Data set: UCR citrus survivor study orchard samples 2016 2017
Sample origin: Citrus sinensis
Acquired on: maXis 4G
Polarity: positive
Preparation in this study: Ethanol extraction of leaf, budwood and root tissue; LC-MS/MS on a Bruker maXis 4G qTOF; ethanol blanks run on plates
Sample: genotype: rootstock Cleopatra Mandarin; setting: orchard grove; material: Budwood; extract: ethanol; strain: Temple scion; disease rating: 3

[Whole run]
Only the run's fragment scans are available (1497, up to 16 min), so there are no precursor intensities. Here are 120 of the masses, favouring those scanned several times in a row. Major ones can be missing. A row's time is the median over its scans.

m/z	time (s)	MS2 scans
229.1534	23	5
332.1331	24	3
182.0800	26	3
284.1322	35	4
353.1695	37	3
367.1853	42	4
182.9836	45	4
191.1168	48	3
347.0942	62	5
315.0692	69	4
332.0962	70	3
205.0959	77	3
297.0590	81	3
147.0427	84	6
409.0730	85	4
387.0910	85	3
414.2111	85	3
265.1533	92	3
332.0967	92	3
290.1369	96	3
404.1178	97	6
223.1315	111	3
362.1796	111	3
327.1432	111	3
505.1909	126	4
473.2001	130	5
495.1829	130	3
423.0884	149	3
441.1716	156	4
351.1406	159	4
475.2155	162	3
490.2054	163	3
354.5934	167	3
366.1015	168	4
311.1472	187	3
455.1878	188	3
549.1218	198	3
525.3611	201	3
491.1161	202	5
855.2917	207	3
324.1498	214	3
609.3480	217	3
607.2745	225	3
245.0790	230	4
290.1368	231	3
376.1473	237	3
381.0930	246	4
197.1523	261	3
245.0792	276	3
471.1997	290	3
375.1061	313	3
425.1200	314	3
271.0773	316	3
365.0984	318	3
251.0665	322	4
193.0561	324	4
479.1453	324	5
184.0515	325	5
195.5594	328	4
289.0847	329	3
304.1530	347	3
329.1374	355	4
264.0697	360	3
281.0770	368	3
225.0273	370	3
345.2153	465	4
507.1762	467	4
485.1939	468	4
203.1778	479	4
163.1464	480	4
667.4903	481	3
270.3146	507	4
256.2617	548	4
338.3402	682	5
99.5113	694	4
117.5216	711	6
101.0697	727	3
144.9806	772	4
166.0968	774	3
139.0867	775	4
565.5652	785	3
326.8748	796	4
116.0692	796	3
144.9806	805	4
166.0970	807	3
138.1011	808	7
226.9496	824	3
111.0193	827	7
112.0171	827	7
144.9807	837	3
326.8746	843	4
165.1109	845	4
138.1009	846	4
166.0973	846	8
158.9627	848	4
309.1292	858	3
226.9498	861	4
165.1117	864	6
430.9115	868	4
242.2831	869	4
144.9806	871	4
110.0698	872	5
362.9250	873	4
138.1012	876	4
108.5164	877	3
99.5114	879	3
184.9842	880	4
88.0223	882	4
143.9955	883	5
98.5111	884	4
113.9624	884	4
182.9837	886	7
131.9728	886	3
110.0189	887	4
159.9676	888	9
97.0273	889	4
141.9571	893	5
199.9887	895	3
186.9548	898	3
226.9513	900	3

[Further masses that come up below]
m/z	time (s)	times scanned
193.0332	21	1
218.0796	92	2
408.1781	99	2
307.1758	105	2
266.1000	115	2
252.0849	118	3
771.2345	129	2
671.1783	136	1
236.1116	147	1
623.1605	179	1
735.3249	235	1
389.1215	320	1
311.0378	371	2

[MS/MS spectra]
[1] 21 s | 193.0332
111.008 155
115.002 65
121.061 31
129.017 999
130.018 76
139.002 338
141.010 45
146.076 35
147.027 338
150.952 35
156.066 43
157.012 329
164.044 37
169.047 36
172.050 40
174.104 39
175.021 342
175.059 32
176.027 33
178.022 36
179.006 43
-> Tentatively Citric acid, O=C(O)CC(O)(CC(=O)O)C(=O)O (C6H8O7, [M+H]+). A better scan would help confirm this. (p = 0.58).
Ranked candidates for C6H8O7 [M+H]+: Citric acid, O=C(O)CC(O)(CC(=O)O)C(=O)O, p=0.58 | Isocitric acid, O=C(O)CC(C(=O)O)C(O)C(=O)O, p=0.04 | 2-(dioxiran-3-ylmethyl)-2-hydroxybutanedioic acid, O=C(O)CC(O)(CC1OO1)C(=O)O, p=0.03 | 3,5,6-trihydroxy-4-oxooxane-2-carboxylic acid, O=C1C(O)C(O)OC(C(=O)O)C1O, p=0.03 | 1-hydroxypropane-1,1,3-tricarboxylic acid, O=C(O)CCC(O)(C(=O)O)C(=O)O, p=0.03 | other, p=0.29
Fragment ions: 111.008 = C5H3O3+ | 115.002 = C4H3O4+ loss of C2H6O3 | 129.017 = C5H5O4+ loss of CH2O2 + H2O | 157.012 = C6H5O5+ loss of 2 H2O

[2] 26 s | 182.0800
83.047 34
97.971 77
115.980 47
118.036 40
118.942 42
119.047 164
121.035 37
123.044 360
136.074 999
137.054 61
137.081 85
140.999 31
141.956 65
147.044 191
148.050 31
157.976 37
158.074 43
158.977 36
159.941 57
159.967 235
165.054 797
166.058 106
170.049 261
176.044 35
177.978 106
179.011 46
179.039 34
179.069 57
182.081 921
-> [M+H]+ of C9H11NO3: Tyrosine, NC(Cc1ccc(O)cc1)C(=O)O. (p = 0.91). Likely class: Carboxylic acids and derivatives. A better scan would help confirm this.
Ranked candidates for C9H11NO3 [M+H]+: Tyrosine, NC(Cc1ccc(O)cc1)C(=O)O, p=0.91 | other, p=0.09
Fragment ions: 123.044 = C7H7O2+ loss of C2H5NO | 136.074 = C8H10NO+ tyrosine immonium | 147.044 = C9H7O2+ loss of H2O + NH3 | 165.054 = C9H9O3+ loss of NH3 | 182.081 = precursor

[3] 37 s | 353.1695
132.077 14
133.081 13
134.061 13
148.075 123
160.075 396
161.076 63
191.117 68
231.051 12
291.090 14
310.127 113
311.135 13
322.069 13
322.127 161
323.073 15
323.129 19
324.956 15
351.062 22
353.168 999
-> Tentatively CNCCc1c[nH]c2ccc(OC3OC(CO)C(O)C(O)C3O)cc12 or a related isomer (C17H24N2O6, [M+H]+). (p = 0.62). Likely class: Organooxygen compounds.
Fragment ions: 148.075 = C9H10NO+ | 160.075 = C10H10NO+ loss of C7H15NO5 | 191.117 = C11H15N2O+ loss of C6H10O5 | 310.127 = C15H20NO6+ loss of C2H5N | 322.127 = C16H20NO6+ loss of CH5N | 353.168 = precursor

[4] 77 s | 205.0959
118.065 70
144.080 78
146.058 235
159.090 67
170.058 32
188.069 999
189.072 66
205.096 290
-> Level 2: Tryptophan | C11H12N2O2 | [M+H]+ | NC(Cc1c[nH]c2ccccc12)C(=O)O Could also be O=C(O)CNCc1c[nH]c2ccccc12. Belongs to Indoles and derivatives.
Fragment ions: 118.065 = C8H8N+ loss of C3H5NO2 | 144.080 = C10H10N+ loss of CH3NO2 | 146.058 = C9H8NO+ loss of C2H5NO | 170.058 = C11H8NO+ loss of H2O + NH3 | 188.069 = C11H10NO2+ loss of NH3 | 205.096 = precursor

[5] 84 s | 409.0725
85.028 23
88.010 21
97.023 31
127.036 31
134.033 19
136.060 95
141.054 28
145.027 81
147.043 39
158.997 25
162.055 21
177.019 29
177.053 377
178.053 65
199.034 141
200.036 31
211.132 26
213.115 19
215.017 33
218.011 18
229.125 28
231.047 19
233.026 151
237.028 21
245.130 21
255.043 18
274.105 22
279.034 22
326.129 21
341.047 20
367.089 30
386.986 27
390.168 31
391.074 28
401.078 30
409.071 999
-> Likely O-Feruloylgalactaric acid, COc1cc(C=CC(=O)OC(C(=O)O)C(O)C(O)C(O)C(=O)O)ccc1O (C16H18O11, [M+Na]+). (p = 0.80). Likely class: Organooxygen compounds. A better scan would help confirm this.
Ranked candidates for C16H18O11 [M+Na]+: O-Feruloylgalactaric acid, COc1cc(C=CC(=O)OC(C(=O)O)C(O)C(O)C(O)C(=O)O)ccc1O, p=0.80 | other, p=0.20
Fragment ions: 85.028 = C4H5O2+ | 127.036 = C4H8NaO3+ | 141.054 = C7H9O3+ | 147.043 = C9H7O2+ coumaroyl acylium | 177.019 = C9H5O4+ | 231.047 = C7H12NaO7+ loss of C9H6O4 | 233.026 = C6H10NaO8+ loss of C10H8O3 | 409.071 = precursor

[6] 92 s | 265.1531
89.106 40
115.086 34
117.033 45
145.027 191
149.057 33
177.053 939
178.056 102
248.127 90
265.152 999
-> [M+H]+, C14H20N2O3, COc1cc(C=CC(=O)NCCCCN)ccc1O, Feruloylputrescine [level 2]. Compound class: Phenylpropanoids and polyketides / Cinnamic acids and derivatives.
Fragment ions: 89.106 = C4H13N2+ from *NCCCCN | 115.086 = C5H11N2O+ from *C(=O)NCCCCN | 117.033 = C8H5O+ loss of C6H16N2O2 | 145.027 = C9H5O2+ | 248.127 = C14H18NO3+ loss of NH3 | 265.152 = precursor

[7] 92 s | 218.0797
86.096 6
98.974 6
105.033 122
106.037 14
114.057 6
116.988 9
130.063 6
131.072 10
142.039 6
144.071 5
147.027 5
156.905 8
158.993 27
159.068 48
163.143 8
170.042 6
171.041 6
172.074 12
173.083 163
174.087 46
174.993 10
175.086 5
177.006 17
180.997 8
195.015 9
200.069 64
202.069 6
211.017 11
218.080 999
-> Tentatively 2-(1-methyl-4-oxoquinolin-2-yl)acetic acid, Cn1c(CC(=O)O)cc(=O)c2ccccc21 (C12H11NO3, [M+H]+). (p = 0.57). Likely class: Quinolines and derivatives.
Ranked candidates for C12H11NO3 [M+H]+: 2-(1-methyl-4-oxoquinolin-2-yl)acetic acid, Cn1c(CC(=O)O)cc(=O)c2ccccc21, p=0.57 | 2-(1-methyl-2-oxoquinolin-4-yl)acetic acid, Cn1c(=O)cc(CC(=O)O)c2ccccc21, p=0.06 | other, p=0.37
Fragment ions: 105.033 = C7H5O+ loss of C5H7NO2 | 172.074 = C11H10NO+ loss of CH2O2 | 200.069 = C12H10NO2+ loss of H2O | 218.080 = precursor

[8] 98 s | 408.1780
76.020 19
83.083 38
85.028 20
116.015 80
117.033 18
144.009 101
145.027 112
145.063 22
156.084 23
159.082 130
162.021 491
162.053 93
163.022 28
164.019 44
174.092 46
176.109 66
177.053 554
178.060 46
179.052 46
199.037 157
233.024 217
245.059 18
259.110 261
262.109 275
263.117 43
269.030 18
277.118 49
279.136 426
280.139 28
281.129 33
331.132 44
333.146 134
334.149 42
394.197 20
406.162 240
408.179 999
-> Tentatively CCCC(CCO)SCC(NC(=O)CCC(N)C(=O)O)C(=O)NCC(=O)O or a related isomer (C16H29N3O7S, [M+H]+). (p = 0.51). Likely class: Carboxylic acids and derivatives.
Ranked candidates for C16H29N3O7S [M+H]+: CCCC(CCO)SCC(NC(=O)CCC(N)C(=O)O)C(=O)NCC(=O)O, p=0.23 | other, p=0.77
Fragment ions: 116.015 = C4H6NOS+ | 156.084 = C8H14NS+ | 162.021 = C5H8NO3S+ | 162.053 = C9H8NO2+ | 164.019 = C4H6NO6+ | 174.092 = C11H12NO+ | 176.109 = C8H18NOS+ | 178.060 = C8H8N3O2+ | 179.052 = C10H11OS+ | 199.037 = C4H11N2O5S+ | 233.024 = C7H9N2O5S+ loss of C9H21NO2 | 277.118 = C14H17N2O4+ | 279.136 = C11H23N2O4S+ loss of C5H7NO3 | 331.132 = C14H23N2O5S+ loss of C2H7NO2 | 333.146 = C14H25N2O5S+ loss of C2H5NO2 | 408.179 = precursor

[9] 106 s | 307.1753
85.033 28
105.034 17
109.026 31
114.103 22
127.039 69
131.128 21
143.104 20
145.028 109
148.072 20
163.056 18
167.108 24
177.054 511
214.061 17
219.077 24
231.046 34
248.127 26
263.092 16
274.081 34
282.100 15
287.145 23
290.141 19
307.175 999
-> Likely Feruloyl agmatine, COc1cc(C=CC(=O)NCCCCNC(=N)N)ccc1O (C15H22N4O3, [M+H]+). (p = 0.79). Likely class: Cinnamic acids and derivatives.
Ranked candidates for C15H22N4O3 [M+H]+: Feruloyl agmatine, COc1cc(C=CC(=O)NCCCCNC(=N)N)ccc1O, p=0.79 | COc1cc(C=CC(=O)NC(N)=NCCCCN)ccc1O, p=0.04 | other, p=0.17
Fragment ions: 114.103 = C5H12N3+ from *CCCCNC(=N)N | 127.039 = C6H7O3+ loss of C9H16N4 | 131.128 = C5H15N4+ from *NCCCCNC(=N)N | 145.028 = C9H5O2+ loss of C6H18N4O | 167.108 = C10H15O2+ loss of C5H8N4O | 177.054 = C10H9O3+ feruloyl acylium | 219.077 = C11H11N2O3+ loss of C4H12N2 | 248.127 = C14H18NO3+ from *CCCCNC(=O)C=Cc1ccc(O)c(OC)c1 | 307.175 = precursor

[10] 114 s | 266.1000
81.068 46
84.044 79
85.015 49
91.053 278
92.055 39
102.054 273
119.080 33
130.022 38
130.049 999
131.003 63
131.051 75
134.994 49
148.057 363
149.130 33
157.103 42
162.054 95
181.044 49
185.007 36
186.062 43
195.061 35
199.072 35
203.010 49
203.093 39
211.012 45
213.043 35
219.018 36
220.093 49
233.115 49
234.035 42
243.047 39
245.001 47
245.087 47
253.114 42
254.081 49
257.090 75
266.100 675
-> Likely N-Phenylacetylglutamic acid, O=C(O)CCC(NC(=O)Cc1ccccc1)C(=O)O (C13H15NO5, [M+H]+). (p = 0.81). Likely class: Carboxylic acids and derivatives.
Ranked candidates for C13H15NO5 [M+H]+: N-Phenylacetylglutamic acid, O=C(O)CCC(NC(=O)Cc1ccccc1)C(=O)O, p=0.81 | other, p=0.19
Fragment ions: 81.068 = C6H9+ loss of C7H7NO5 | 84.044 = C4H6NO+ loss of C9H10O4 | 91.053 = C7H7+ benzyl/tropylium | 102.054 = C4H8NO2+ loss of C9H8O3 | 130.049 = C5H8NO3+ loss of C8H8O2 | 162.054 = C9H8NO2+ loss of C4H8O3 | 266.100 = precursor

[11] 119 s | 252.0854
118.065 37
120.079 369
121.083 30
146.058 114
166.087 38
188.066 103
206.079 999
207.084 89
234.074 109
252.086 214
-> Likely n-carboxyacetyl-d-phenylalanine, O=C(O)CC(=O)NC(Cc1ccccc1)C(=O)O (C12H13NO5, [M+H]+). (p = 0.73). Likely class: Carboxylic acids and derivatives.
Ranked candidates for C12H13NO5 [M+H]+: n-carboxyacetyl-d-phenylalanine, O=C(O)CC(=O)NC(Cc1ccccc1)C(=O)O, p=0.73 | other, p=0.27
Fragment ions: 146.058 = C9H8NO+ loss of C3H6O4 | 206.079 = C11H12NO3+ loss of CH2O2 | 234.074 = C12H12NO4+ loss of H2O | 252.086 = precursor

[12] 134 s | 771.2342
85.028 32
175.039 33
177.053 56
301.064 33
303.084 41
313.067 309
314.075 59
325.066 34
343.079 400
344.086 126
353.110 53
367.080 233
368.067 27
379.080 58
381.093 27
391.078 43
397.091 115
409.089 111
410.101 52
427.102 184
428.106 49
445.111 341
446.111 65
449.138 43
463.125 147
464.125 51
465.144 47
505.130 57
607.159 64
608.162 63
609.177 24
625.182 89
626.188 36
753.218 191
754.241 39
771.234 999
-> Tentatively 7-O-[alpha-rhamnosyl-(1->2)-glucosyl]isoscoparin, COc1cc(-c2cc(=O)c3c(O)c(C4OC(CO)C(O)C(O)C4O)c(OC4OC(CO)C(O)C(O)C4OC4OC(C)C(O)C(O)C4O)cc3o2)ccc1O or a related isomer (C34H42O20, [M+H]+). (p = 0.52). Likely class: Flavonoids.
Fragment ions: 85.028 = C4H5O2+ | 175.039 = C10H7O3+ | 177.053 = C10H9O3+ | 303.084 = C16H15O6+ | 343.079 = C18H15O7+ | 353.110 = C13H21O11+ | 367.080 = C20H15O7+ | 379.080 = C21H15O7+ | 391.078 = C22H15O7+ | 397.091 = C21H17O8+ | 427.102 = C22H19O9+ | 445.111 = C22H21O10+ | 465.144 = C15H29O16+ | 505.130 = C24H25O12+ | 609.177 = C28H33O15+ loss of C6H10O5 | 753.218 = C34H41O19+ loss of H2O

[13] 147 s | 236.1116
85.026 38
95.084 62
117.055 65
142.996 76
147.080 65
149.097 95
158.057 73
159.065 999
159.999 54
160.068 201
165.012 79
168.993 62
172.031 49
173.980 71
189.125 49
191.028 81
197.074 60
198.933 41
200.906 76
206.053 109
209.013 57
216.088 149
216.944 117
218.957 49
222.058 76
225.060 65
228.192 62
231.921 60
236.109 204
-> Likely triacetin, CC(=O)OCC(COC(C)=O)OC(C)=O (C9H14O6, [M+NH4]+). A better scan would help confirm this. (p = 0.84).
Ranked candidates for C9H14O6 [M+NH4]+: triacetin, CC(=O)OCC(COC(C)=O)OC(C)=O, p=0.84 | other, p=0.16
Fragment ions: 95.084 = C7H11+ loss of C2H7NO6 | 117.055 = C5H9O3+ loss of C4H9NO3 | 159.065 = C7H11O4+ loss of C2H7NO2

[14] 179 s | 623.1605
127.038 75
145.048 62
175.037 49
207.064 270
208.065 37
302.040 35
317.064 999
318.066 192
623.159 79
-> Tentatively COc1cc(-c2oc3cc(O)cc(O)c3c(=O)c2OC2OC(COC(=O)CC(C)(O)CC(=O)O)C(O)C(O)C2O)ccc1O or a related isomer (C28H30O16, [M+H]+). (p = 0.57).
Fragment ions: 127.038 = C6H7O3+ | 175.037 = C10H7O3+ | 207.064 = C11H11O4+ | 317.064 = C16H13O7+ | 623.159 = precursor

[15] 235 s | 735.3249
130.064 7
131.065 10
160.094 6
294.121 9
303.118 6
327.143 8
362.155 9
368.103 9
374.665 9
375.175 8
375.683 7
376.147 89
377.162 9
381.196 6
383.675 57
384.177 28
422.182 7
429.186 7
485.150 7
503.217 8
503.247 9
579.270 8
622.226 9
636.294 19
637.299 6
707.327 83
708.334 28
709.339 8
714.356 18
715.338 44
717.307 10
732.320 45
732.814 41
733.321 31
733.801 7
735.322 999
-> Tentatively Citrusin II, CC1NC(=O)C2CCCN2C(=O)CNC(=O)CNC(=O)C(Cc2c[nH]c3ccccc23)NC(=O)C(Cc2ccccc2)NC(=O)C2CCCN2C1=O or a related isomer (C37H44N8O7, [M+Na]+).

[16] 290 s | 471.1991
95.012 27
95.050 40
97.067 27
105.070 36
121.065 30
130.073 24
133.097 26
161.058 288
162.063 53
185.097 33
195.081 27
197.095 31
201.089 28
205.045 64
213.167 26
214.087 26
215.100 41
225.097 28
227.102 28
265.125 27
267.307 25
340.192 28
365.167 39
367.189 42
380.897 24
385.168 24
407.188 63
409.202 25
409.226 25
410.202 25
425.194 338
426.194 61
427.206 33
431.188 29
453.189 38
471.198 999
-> [M+H]+ of C26H30O8; probably Limonin, CC1(C)OC2CC(=O)OCC23C1CC(=O)C1(C)C3CCC2(C)C(c3ccoc3)OC(=O)C3OC321 or a near isomer. (p = 0.85).
Ranked candidates for C26H30O8 [M+H]+: Limonin, CC1(C)OC2CC(=O)OCC23C1CC(=O)C1(C)C3CCC2(C)C(c3ccoc3)OC(=O)C3OC321, p=0.26 | CC12COC3C1C(C)(C=CC(=O)O2)C1CCC2(C)C(c4ccoc4)OC(=O)C4OC42C1(C)C3O, p=0.09 | Seneganolide, CC1(C)C(=O)C2CC34OC2(O)C2(COC(=O)CC12)C3CCC1(C)C(c2ccoc2)OC(=O)CC14, p=0.06 | CC1(C)OC2CC(=O)OCC23C1CC(=O)C1(C)C3CCC2(C)C(c3ccco3)OC(=O)C3OC321, p=0.05 | CC1(O)CC2CC(=O)OCC23C1CC(=O)C1(C)C3CCC2(C)C(c3ccoc3)OC(=O)C3OC321, p=0.03 | other, p=0.51
Fragment ions: 95.012 = C5H3O2+ | 95.050 = C6H7O+ | 105.070 = C8H9+ | 121.065 = C8H9O+ | 161.058 = C10H9O2+ | 185.097 = C13H13O+ | 195.081 = C14H11O+ | 197.095 = C14H13O+ | 225.097 = C8H17O7+ | 367.189 = C23H27O4+ loss of C3H4O4 | 407.188 = C25H27O5+ loss of CH2O2 + H2O | 409.202 = C25H29O5+ loss of CH2O3 | 425.194 = C25H29O6+ loss of CH2O2 | 453.189 = C26H29O7+ loss of H2O | 471.198 = precursor

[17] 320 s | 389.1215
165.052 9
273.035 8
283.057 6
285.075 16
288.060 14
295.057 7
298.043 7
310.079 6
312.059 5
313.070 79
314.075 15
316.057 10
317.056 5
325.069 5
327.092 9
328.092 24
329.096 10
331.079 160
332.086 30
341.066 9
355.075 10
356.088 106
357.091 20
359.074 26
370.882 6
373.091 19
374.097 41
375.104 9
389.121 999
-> [M+H]+ of C20H20O8. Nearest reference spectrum Artemetin, COc1ccc(-c2oc3cc(OC)c(OC)c(O)c3c(=O)c2OC)cc1OC; the fit is partial, so an isomer is as likely. (Phenylpropanoids and polyketides > Flavonoids).
Fragment ions: 283.057 = C16H11O5+ loss of C4H10O3 | 285.075 = C16H13O5+ loss of C4H8O3 | 313.070 = C17H13O6+ loss of C3H8O2 | 325.069 = C18H13O6+ | 331.079 = C17H15O7+ loss of C3H6O | 341.066 = C18H13O7+ | 359.074 = C18H15O8+ loss of C2H6 | 373.091 = C19H17O8+ loss of CH4 | 389.121 = precursor

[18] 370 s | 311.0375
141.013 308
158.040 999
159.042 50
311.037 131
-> [M+H]+ of C14H9ClF2N2O2: Diflubenzuron, O=C(NC(=O)c1c(F)cccc1F)Nc1ccc(Cl)cc1. (p = 0.93). Likely class: Benzene and substituted derivatives.
Ranked candidates for C14H9ClF2N2O2 [M+H]+: Diflubenzuron, O=C(NC(=O)c1c(F)cccc1F)Nc1ccc(Cl)cc1, p=0.93 | other, p=0.07

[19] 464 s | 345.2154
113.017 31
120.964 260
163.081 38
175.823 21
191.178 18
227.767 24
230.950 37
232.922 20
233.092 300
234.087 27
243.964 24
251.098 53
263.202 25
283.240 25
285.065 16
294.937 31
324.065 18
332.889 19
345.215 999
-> Likely Bis(2-ethylhexyl) phosphate, CCCCC(CC)COP(=O)(O)OCC(CC)CCCC (C16H35O4P, [M+Na]+).

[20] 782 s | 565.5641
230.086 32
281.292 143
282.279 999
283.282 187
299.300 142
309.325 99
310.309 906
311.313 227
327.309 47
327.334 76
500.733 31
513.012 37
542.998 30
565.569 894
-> [M+H]+ of C36H72N2O2; probably N-[2-(hexadecanoylamino)ethyl]octadecanamide, CCCCCCCCCCCCCCCCCC(=O)NCCNC(=O)CCCCCCCCCCCCCCC or a near isomer. (p = 0.74). Likely class: Fatty Acyls. A better scan would help confirm this.
Fragment ions: 281.292 = C18H37N2+ | 282.279 = C18H36NO+ | 309.325 = C20H41N2+ | 310.309 = C20H40NO+ | 327.334 = C20H43N2O+ | 565.569 = precursor

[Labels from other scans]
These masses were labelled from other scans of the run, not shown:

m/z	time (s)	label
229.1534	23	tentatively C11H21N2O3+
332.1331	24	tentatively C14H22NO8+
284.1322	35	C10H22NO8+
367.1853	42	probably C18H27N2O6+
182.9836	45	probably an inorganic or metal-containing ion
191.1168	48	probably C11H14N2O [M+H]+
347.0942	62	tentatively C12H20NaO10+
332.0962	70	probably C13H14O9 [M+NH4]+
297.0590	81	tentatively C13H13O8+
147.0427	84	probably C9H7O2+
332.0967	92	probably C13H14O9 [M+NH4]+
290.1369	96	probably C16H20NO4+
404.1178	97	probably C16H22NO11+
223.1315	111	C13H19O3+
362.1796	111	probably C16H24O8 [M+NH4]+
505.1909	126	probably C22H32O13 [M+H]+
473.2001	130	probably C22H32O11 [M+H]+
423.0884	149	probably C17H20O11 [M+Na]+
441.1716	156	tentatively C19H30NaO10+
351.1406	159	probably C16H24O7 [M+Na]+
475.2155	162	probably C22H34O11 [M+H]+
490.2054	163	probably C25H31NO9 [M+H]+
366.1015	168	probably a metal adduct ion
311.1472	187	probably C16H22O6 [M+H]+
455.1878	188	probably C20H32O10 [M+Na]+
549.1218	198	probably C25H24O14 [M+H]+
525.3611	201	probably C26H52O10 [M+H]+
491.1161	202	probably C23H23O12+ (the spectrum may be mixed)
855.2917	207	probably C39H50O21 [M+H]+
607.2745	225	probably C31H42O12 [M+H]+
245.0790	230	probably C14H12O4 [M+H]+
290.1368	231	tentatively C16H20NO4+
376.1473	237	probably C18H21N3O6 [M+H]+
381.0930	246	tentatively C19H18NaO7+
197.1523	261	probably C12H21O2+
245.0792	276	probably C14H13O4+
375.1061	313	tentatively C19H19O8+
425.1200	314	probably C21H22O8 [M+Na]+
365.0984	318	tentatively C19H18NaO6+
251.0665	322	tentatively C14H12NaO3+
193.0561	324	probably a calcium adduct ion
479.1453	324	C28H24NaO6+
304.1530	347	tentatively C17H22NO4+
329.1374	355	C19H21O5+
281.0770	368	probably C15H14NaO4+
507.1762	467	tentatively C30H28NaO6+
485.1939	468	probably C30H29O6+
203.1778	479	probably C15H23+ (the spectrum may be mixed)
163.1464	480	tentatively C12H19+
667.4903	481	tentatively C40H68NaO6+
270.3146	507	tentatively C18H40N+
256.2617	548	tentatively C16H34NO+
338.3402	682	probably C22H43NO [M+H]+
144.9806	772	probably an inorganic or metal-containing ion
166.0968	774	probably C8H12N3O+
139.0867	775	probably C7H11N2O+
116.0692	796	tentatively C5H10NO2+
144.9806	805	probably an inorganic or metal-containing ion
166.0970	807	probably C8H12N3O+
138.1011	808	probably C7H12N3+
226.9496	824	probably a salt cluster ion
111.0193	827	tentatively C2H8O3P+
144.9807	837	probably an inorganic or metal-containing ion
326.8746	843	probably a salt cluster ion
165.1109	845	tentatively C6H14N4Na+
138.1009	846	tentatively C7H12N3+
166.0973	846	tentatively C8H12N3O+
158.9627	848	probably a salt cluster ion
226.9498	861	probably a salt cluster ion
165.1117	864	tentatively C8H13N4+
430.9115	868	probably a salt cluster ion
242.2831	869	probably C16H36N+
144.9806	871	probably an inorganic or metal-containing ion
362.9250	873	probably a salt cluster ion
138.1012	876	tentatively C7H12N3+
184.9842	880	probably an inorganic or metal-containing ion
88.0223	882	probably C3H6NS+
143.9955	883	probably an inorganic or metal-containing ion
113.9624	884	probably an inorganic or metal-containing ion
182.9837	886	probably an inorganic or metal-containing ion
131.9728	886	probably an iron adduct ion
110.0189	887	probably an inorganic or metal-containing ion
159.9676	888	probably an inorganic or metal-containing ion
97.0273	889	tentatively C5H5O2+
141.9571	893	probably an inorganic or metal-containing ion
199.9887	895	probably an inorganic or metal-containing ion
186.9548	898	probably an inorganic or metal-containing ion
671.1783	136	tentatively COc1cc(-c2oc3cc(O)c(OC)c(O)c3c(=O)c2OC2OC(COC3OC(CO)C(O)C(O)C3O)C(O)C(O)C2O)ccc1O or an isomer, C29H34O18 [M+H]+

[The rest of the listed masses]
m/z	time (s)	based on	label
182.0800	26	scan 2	likely Tyrosine, C9H11NO3 [M+H]+
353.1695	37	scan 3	tentatively CNCCc1c[nH]c2ccc(OC3OC(CO)C(O)C(O)C3O)cc12 or an isomer, C17H24N2O6 [M+H]+
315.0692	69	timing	probably [M+H]+ of the molecule that gives 332.0962 (C13H14O9)
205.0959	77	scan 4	putatively Tryptophan or an isomer, C11H12N2O2 [M+H]+
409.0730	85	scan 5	likely O-Feruloylgalactaric acid, C16H18O11 [M+Na]+
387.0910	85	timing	probably [M+H]+ of the molecule that gives 409.0730 (likely O-Feruloylgalactaric acid)
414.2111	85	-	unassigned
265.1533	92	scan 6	putatively Feruloylputrescine, C14H20N2O3 [M+H]+
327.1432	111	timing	probably [M+H-H2O]+ of the molecule that gives 362.1796 (C16H24O8)
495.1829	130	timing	probably [M+Na]+ of the molecule that gives 473.2001 (C22H32O11)
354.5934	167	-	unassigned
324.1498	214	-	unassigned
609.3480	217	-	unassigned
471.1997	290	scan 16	likely Limonin or an isomer, C26H30O8 [M+H]+
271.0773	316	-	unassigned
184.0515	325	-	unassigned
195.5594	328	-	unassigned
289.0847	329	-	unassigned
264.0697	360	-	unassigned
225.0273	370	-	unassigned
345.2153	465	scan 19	likely Bis(2-ethylhexyl) phosphate, C16H35O4P [M+Na]+, usually a lab contaminant
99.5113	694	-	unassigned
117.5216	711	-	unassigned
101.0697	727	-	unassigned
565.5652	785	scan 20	likely N-[2-(hexadecanoylamino)ethyl]octadecanamide or an isomer, C36H72N2O2 [M+H]+, usually a lab contaminant
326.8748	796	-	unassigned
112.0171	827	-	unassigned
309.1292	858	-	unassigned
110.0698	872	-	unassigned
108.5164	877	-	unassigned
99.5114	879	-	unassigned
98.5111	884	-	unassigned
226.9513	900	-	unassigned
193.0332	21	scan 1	tentatively Citric acid, C6H8O7 [M+H]+
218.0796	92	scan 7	tentatively 2-(1-methyl-4-oxoquinolin-2-yl)acetic acid, C12H11NO3 [M+H]+
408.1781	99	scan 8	tentatively CCCC(CCO)SCC(NC(=O)CCC(N)C(=O)O)C(=O)NCC(=O)O or an isomer, C16H29N3O7S [M+H]+
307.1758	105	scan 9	likely Feruloyl agmatine, C15H22N4O3 [M+H]+
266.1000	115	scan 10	likely N-Phenylacetylglutamic acid, C13H15NO5 [M+H]+
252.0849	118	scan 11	likely n-carboxyacetyl-d-phenylalanine, C12H13NO5 [M+H]+
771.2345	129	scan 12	tentatively 7-O-[alpha-rhamnosyl-(1->2)-glucosyl]isoscoparin or an isomer, C34H42O20 [M+H]+
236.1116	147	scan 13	likely triacetin, C9H14O6 [M+NH4]+
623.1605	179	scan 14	tentatively COc1cc(-c2oc3cc(O)cc(O)c3c(=O)c2OC2OC(COC(=O)CC(C)(O)CC(=O)O)C(O)C(O)C2O)ccc1O or an isomer, C28H30O16 [M+H]+
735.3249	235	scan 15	tentatively Citrusin II or an isomer, C37H44N8O7 [M+Na]+
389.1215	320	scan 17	tentatively Artemetin or an isomer, C20H20O8 [M+H]+
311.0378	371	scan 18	Diflubenzuron, C14H9ClF2N2O2 [M+H]+

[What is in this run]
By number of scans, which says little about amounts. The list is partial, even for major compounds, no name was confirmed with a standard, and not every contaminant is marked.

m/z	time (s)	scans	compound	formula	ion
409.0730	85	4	likely O-Feruloylgalactaric acid	C16H18O11	[M+Na]+
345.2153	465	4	likely Bis(2-ethylhexyl) phosphate, usually a lab contaminant	C16H35O4P	[M+Na]+
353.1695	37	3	tentatively CNCCc1c[nH]c2ccc(OC3OC(CO)C(O)C(O)C3O)cc12 or an isomer	C17H24N2O6	[M+H]+
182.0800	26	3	likely Tyrosine	C9H11NO3	[M+H]+
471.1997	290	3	likely Limonin or an isomer	C26H30O8	[M+H]+
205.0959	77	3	putatively Tryptophan or an isomer	C11H12N2O2	[M+H]+
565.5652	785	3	likely N-[2-(hexadecanoylamino)ethyl]octadecanamide or an isomer, usually a lab contaminant	C36H72N2O2	[M+H]+
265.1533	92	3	putatively Feruloylputrescine	C14H20N2O3	[M+H]+
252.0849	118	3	likely n-carboxyacetyl-d-phenylalanine	C12H13NO5	[M+H]+
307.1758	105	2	likely Feruloyl agmatine	C15H22N4O3	[M+H]+
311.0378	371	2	Diflubenzuron	C14H9ClF2N2O2	[M+H]+
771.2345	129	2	tentatively 7-O-[alpha-rhamnosyl-(1->2)-glucosyl]isoscoparin or an isomer	C34H42O20	[M+H]+
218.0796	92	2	tentatively 2-(1-methyl-4-oxoquinolin-2-yl)acetic acid	C12H11NO3	[M+H]+
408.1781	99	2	tentatively CCCC(CCO)SCC(NC(=O)CCC(N)C(=O)O)C(=O)NCC(=O)O or an isomer	C16H29N3O7S	[M+H]+
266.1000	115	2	likely N-Phenylacetylglutamic acid	C13H15NO5	[M+H]+
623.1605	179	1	tentatively COc1cc(-c2oc3cc(O)cc(O)c3c(=O)c2OC2OC(COC(=O)CC(C)(O)CC(=O)O)C(O)C(O)C2O)ccc1O or an isomer	C28H30O16	[M+H]+
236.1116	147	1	likely triacetin	C9H14O6	[M+NH4]+
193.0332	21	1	tentatively Citric acid	C6H8O7	[M+H]+
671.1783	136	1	tentatively COc1cc(-c2oc3cc(O)c(OC)c(O)c3c(=O)c2OC2OC(COC3OC(CO)C(O)C(O)C3O)C(O)C(O)C2O)ccc1O or an isomer	C29H34O18	[M+H]+
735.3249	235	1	tentatively Citrusin II or an isomer	C37H44N8O7	[M+Na]+
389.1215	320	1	tentatively Artemetin or an isomer	C20H20O8	[M+H]+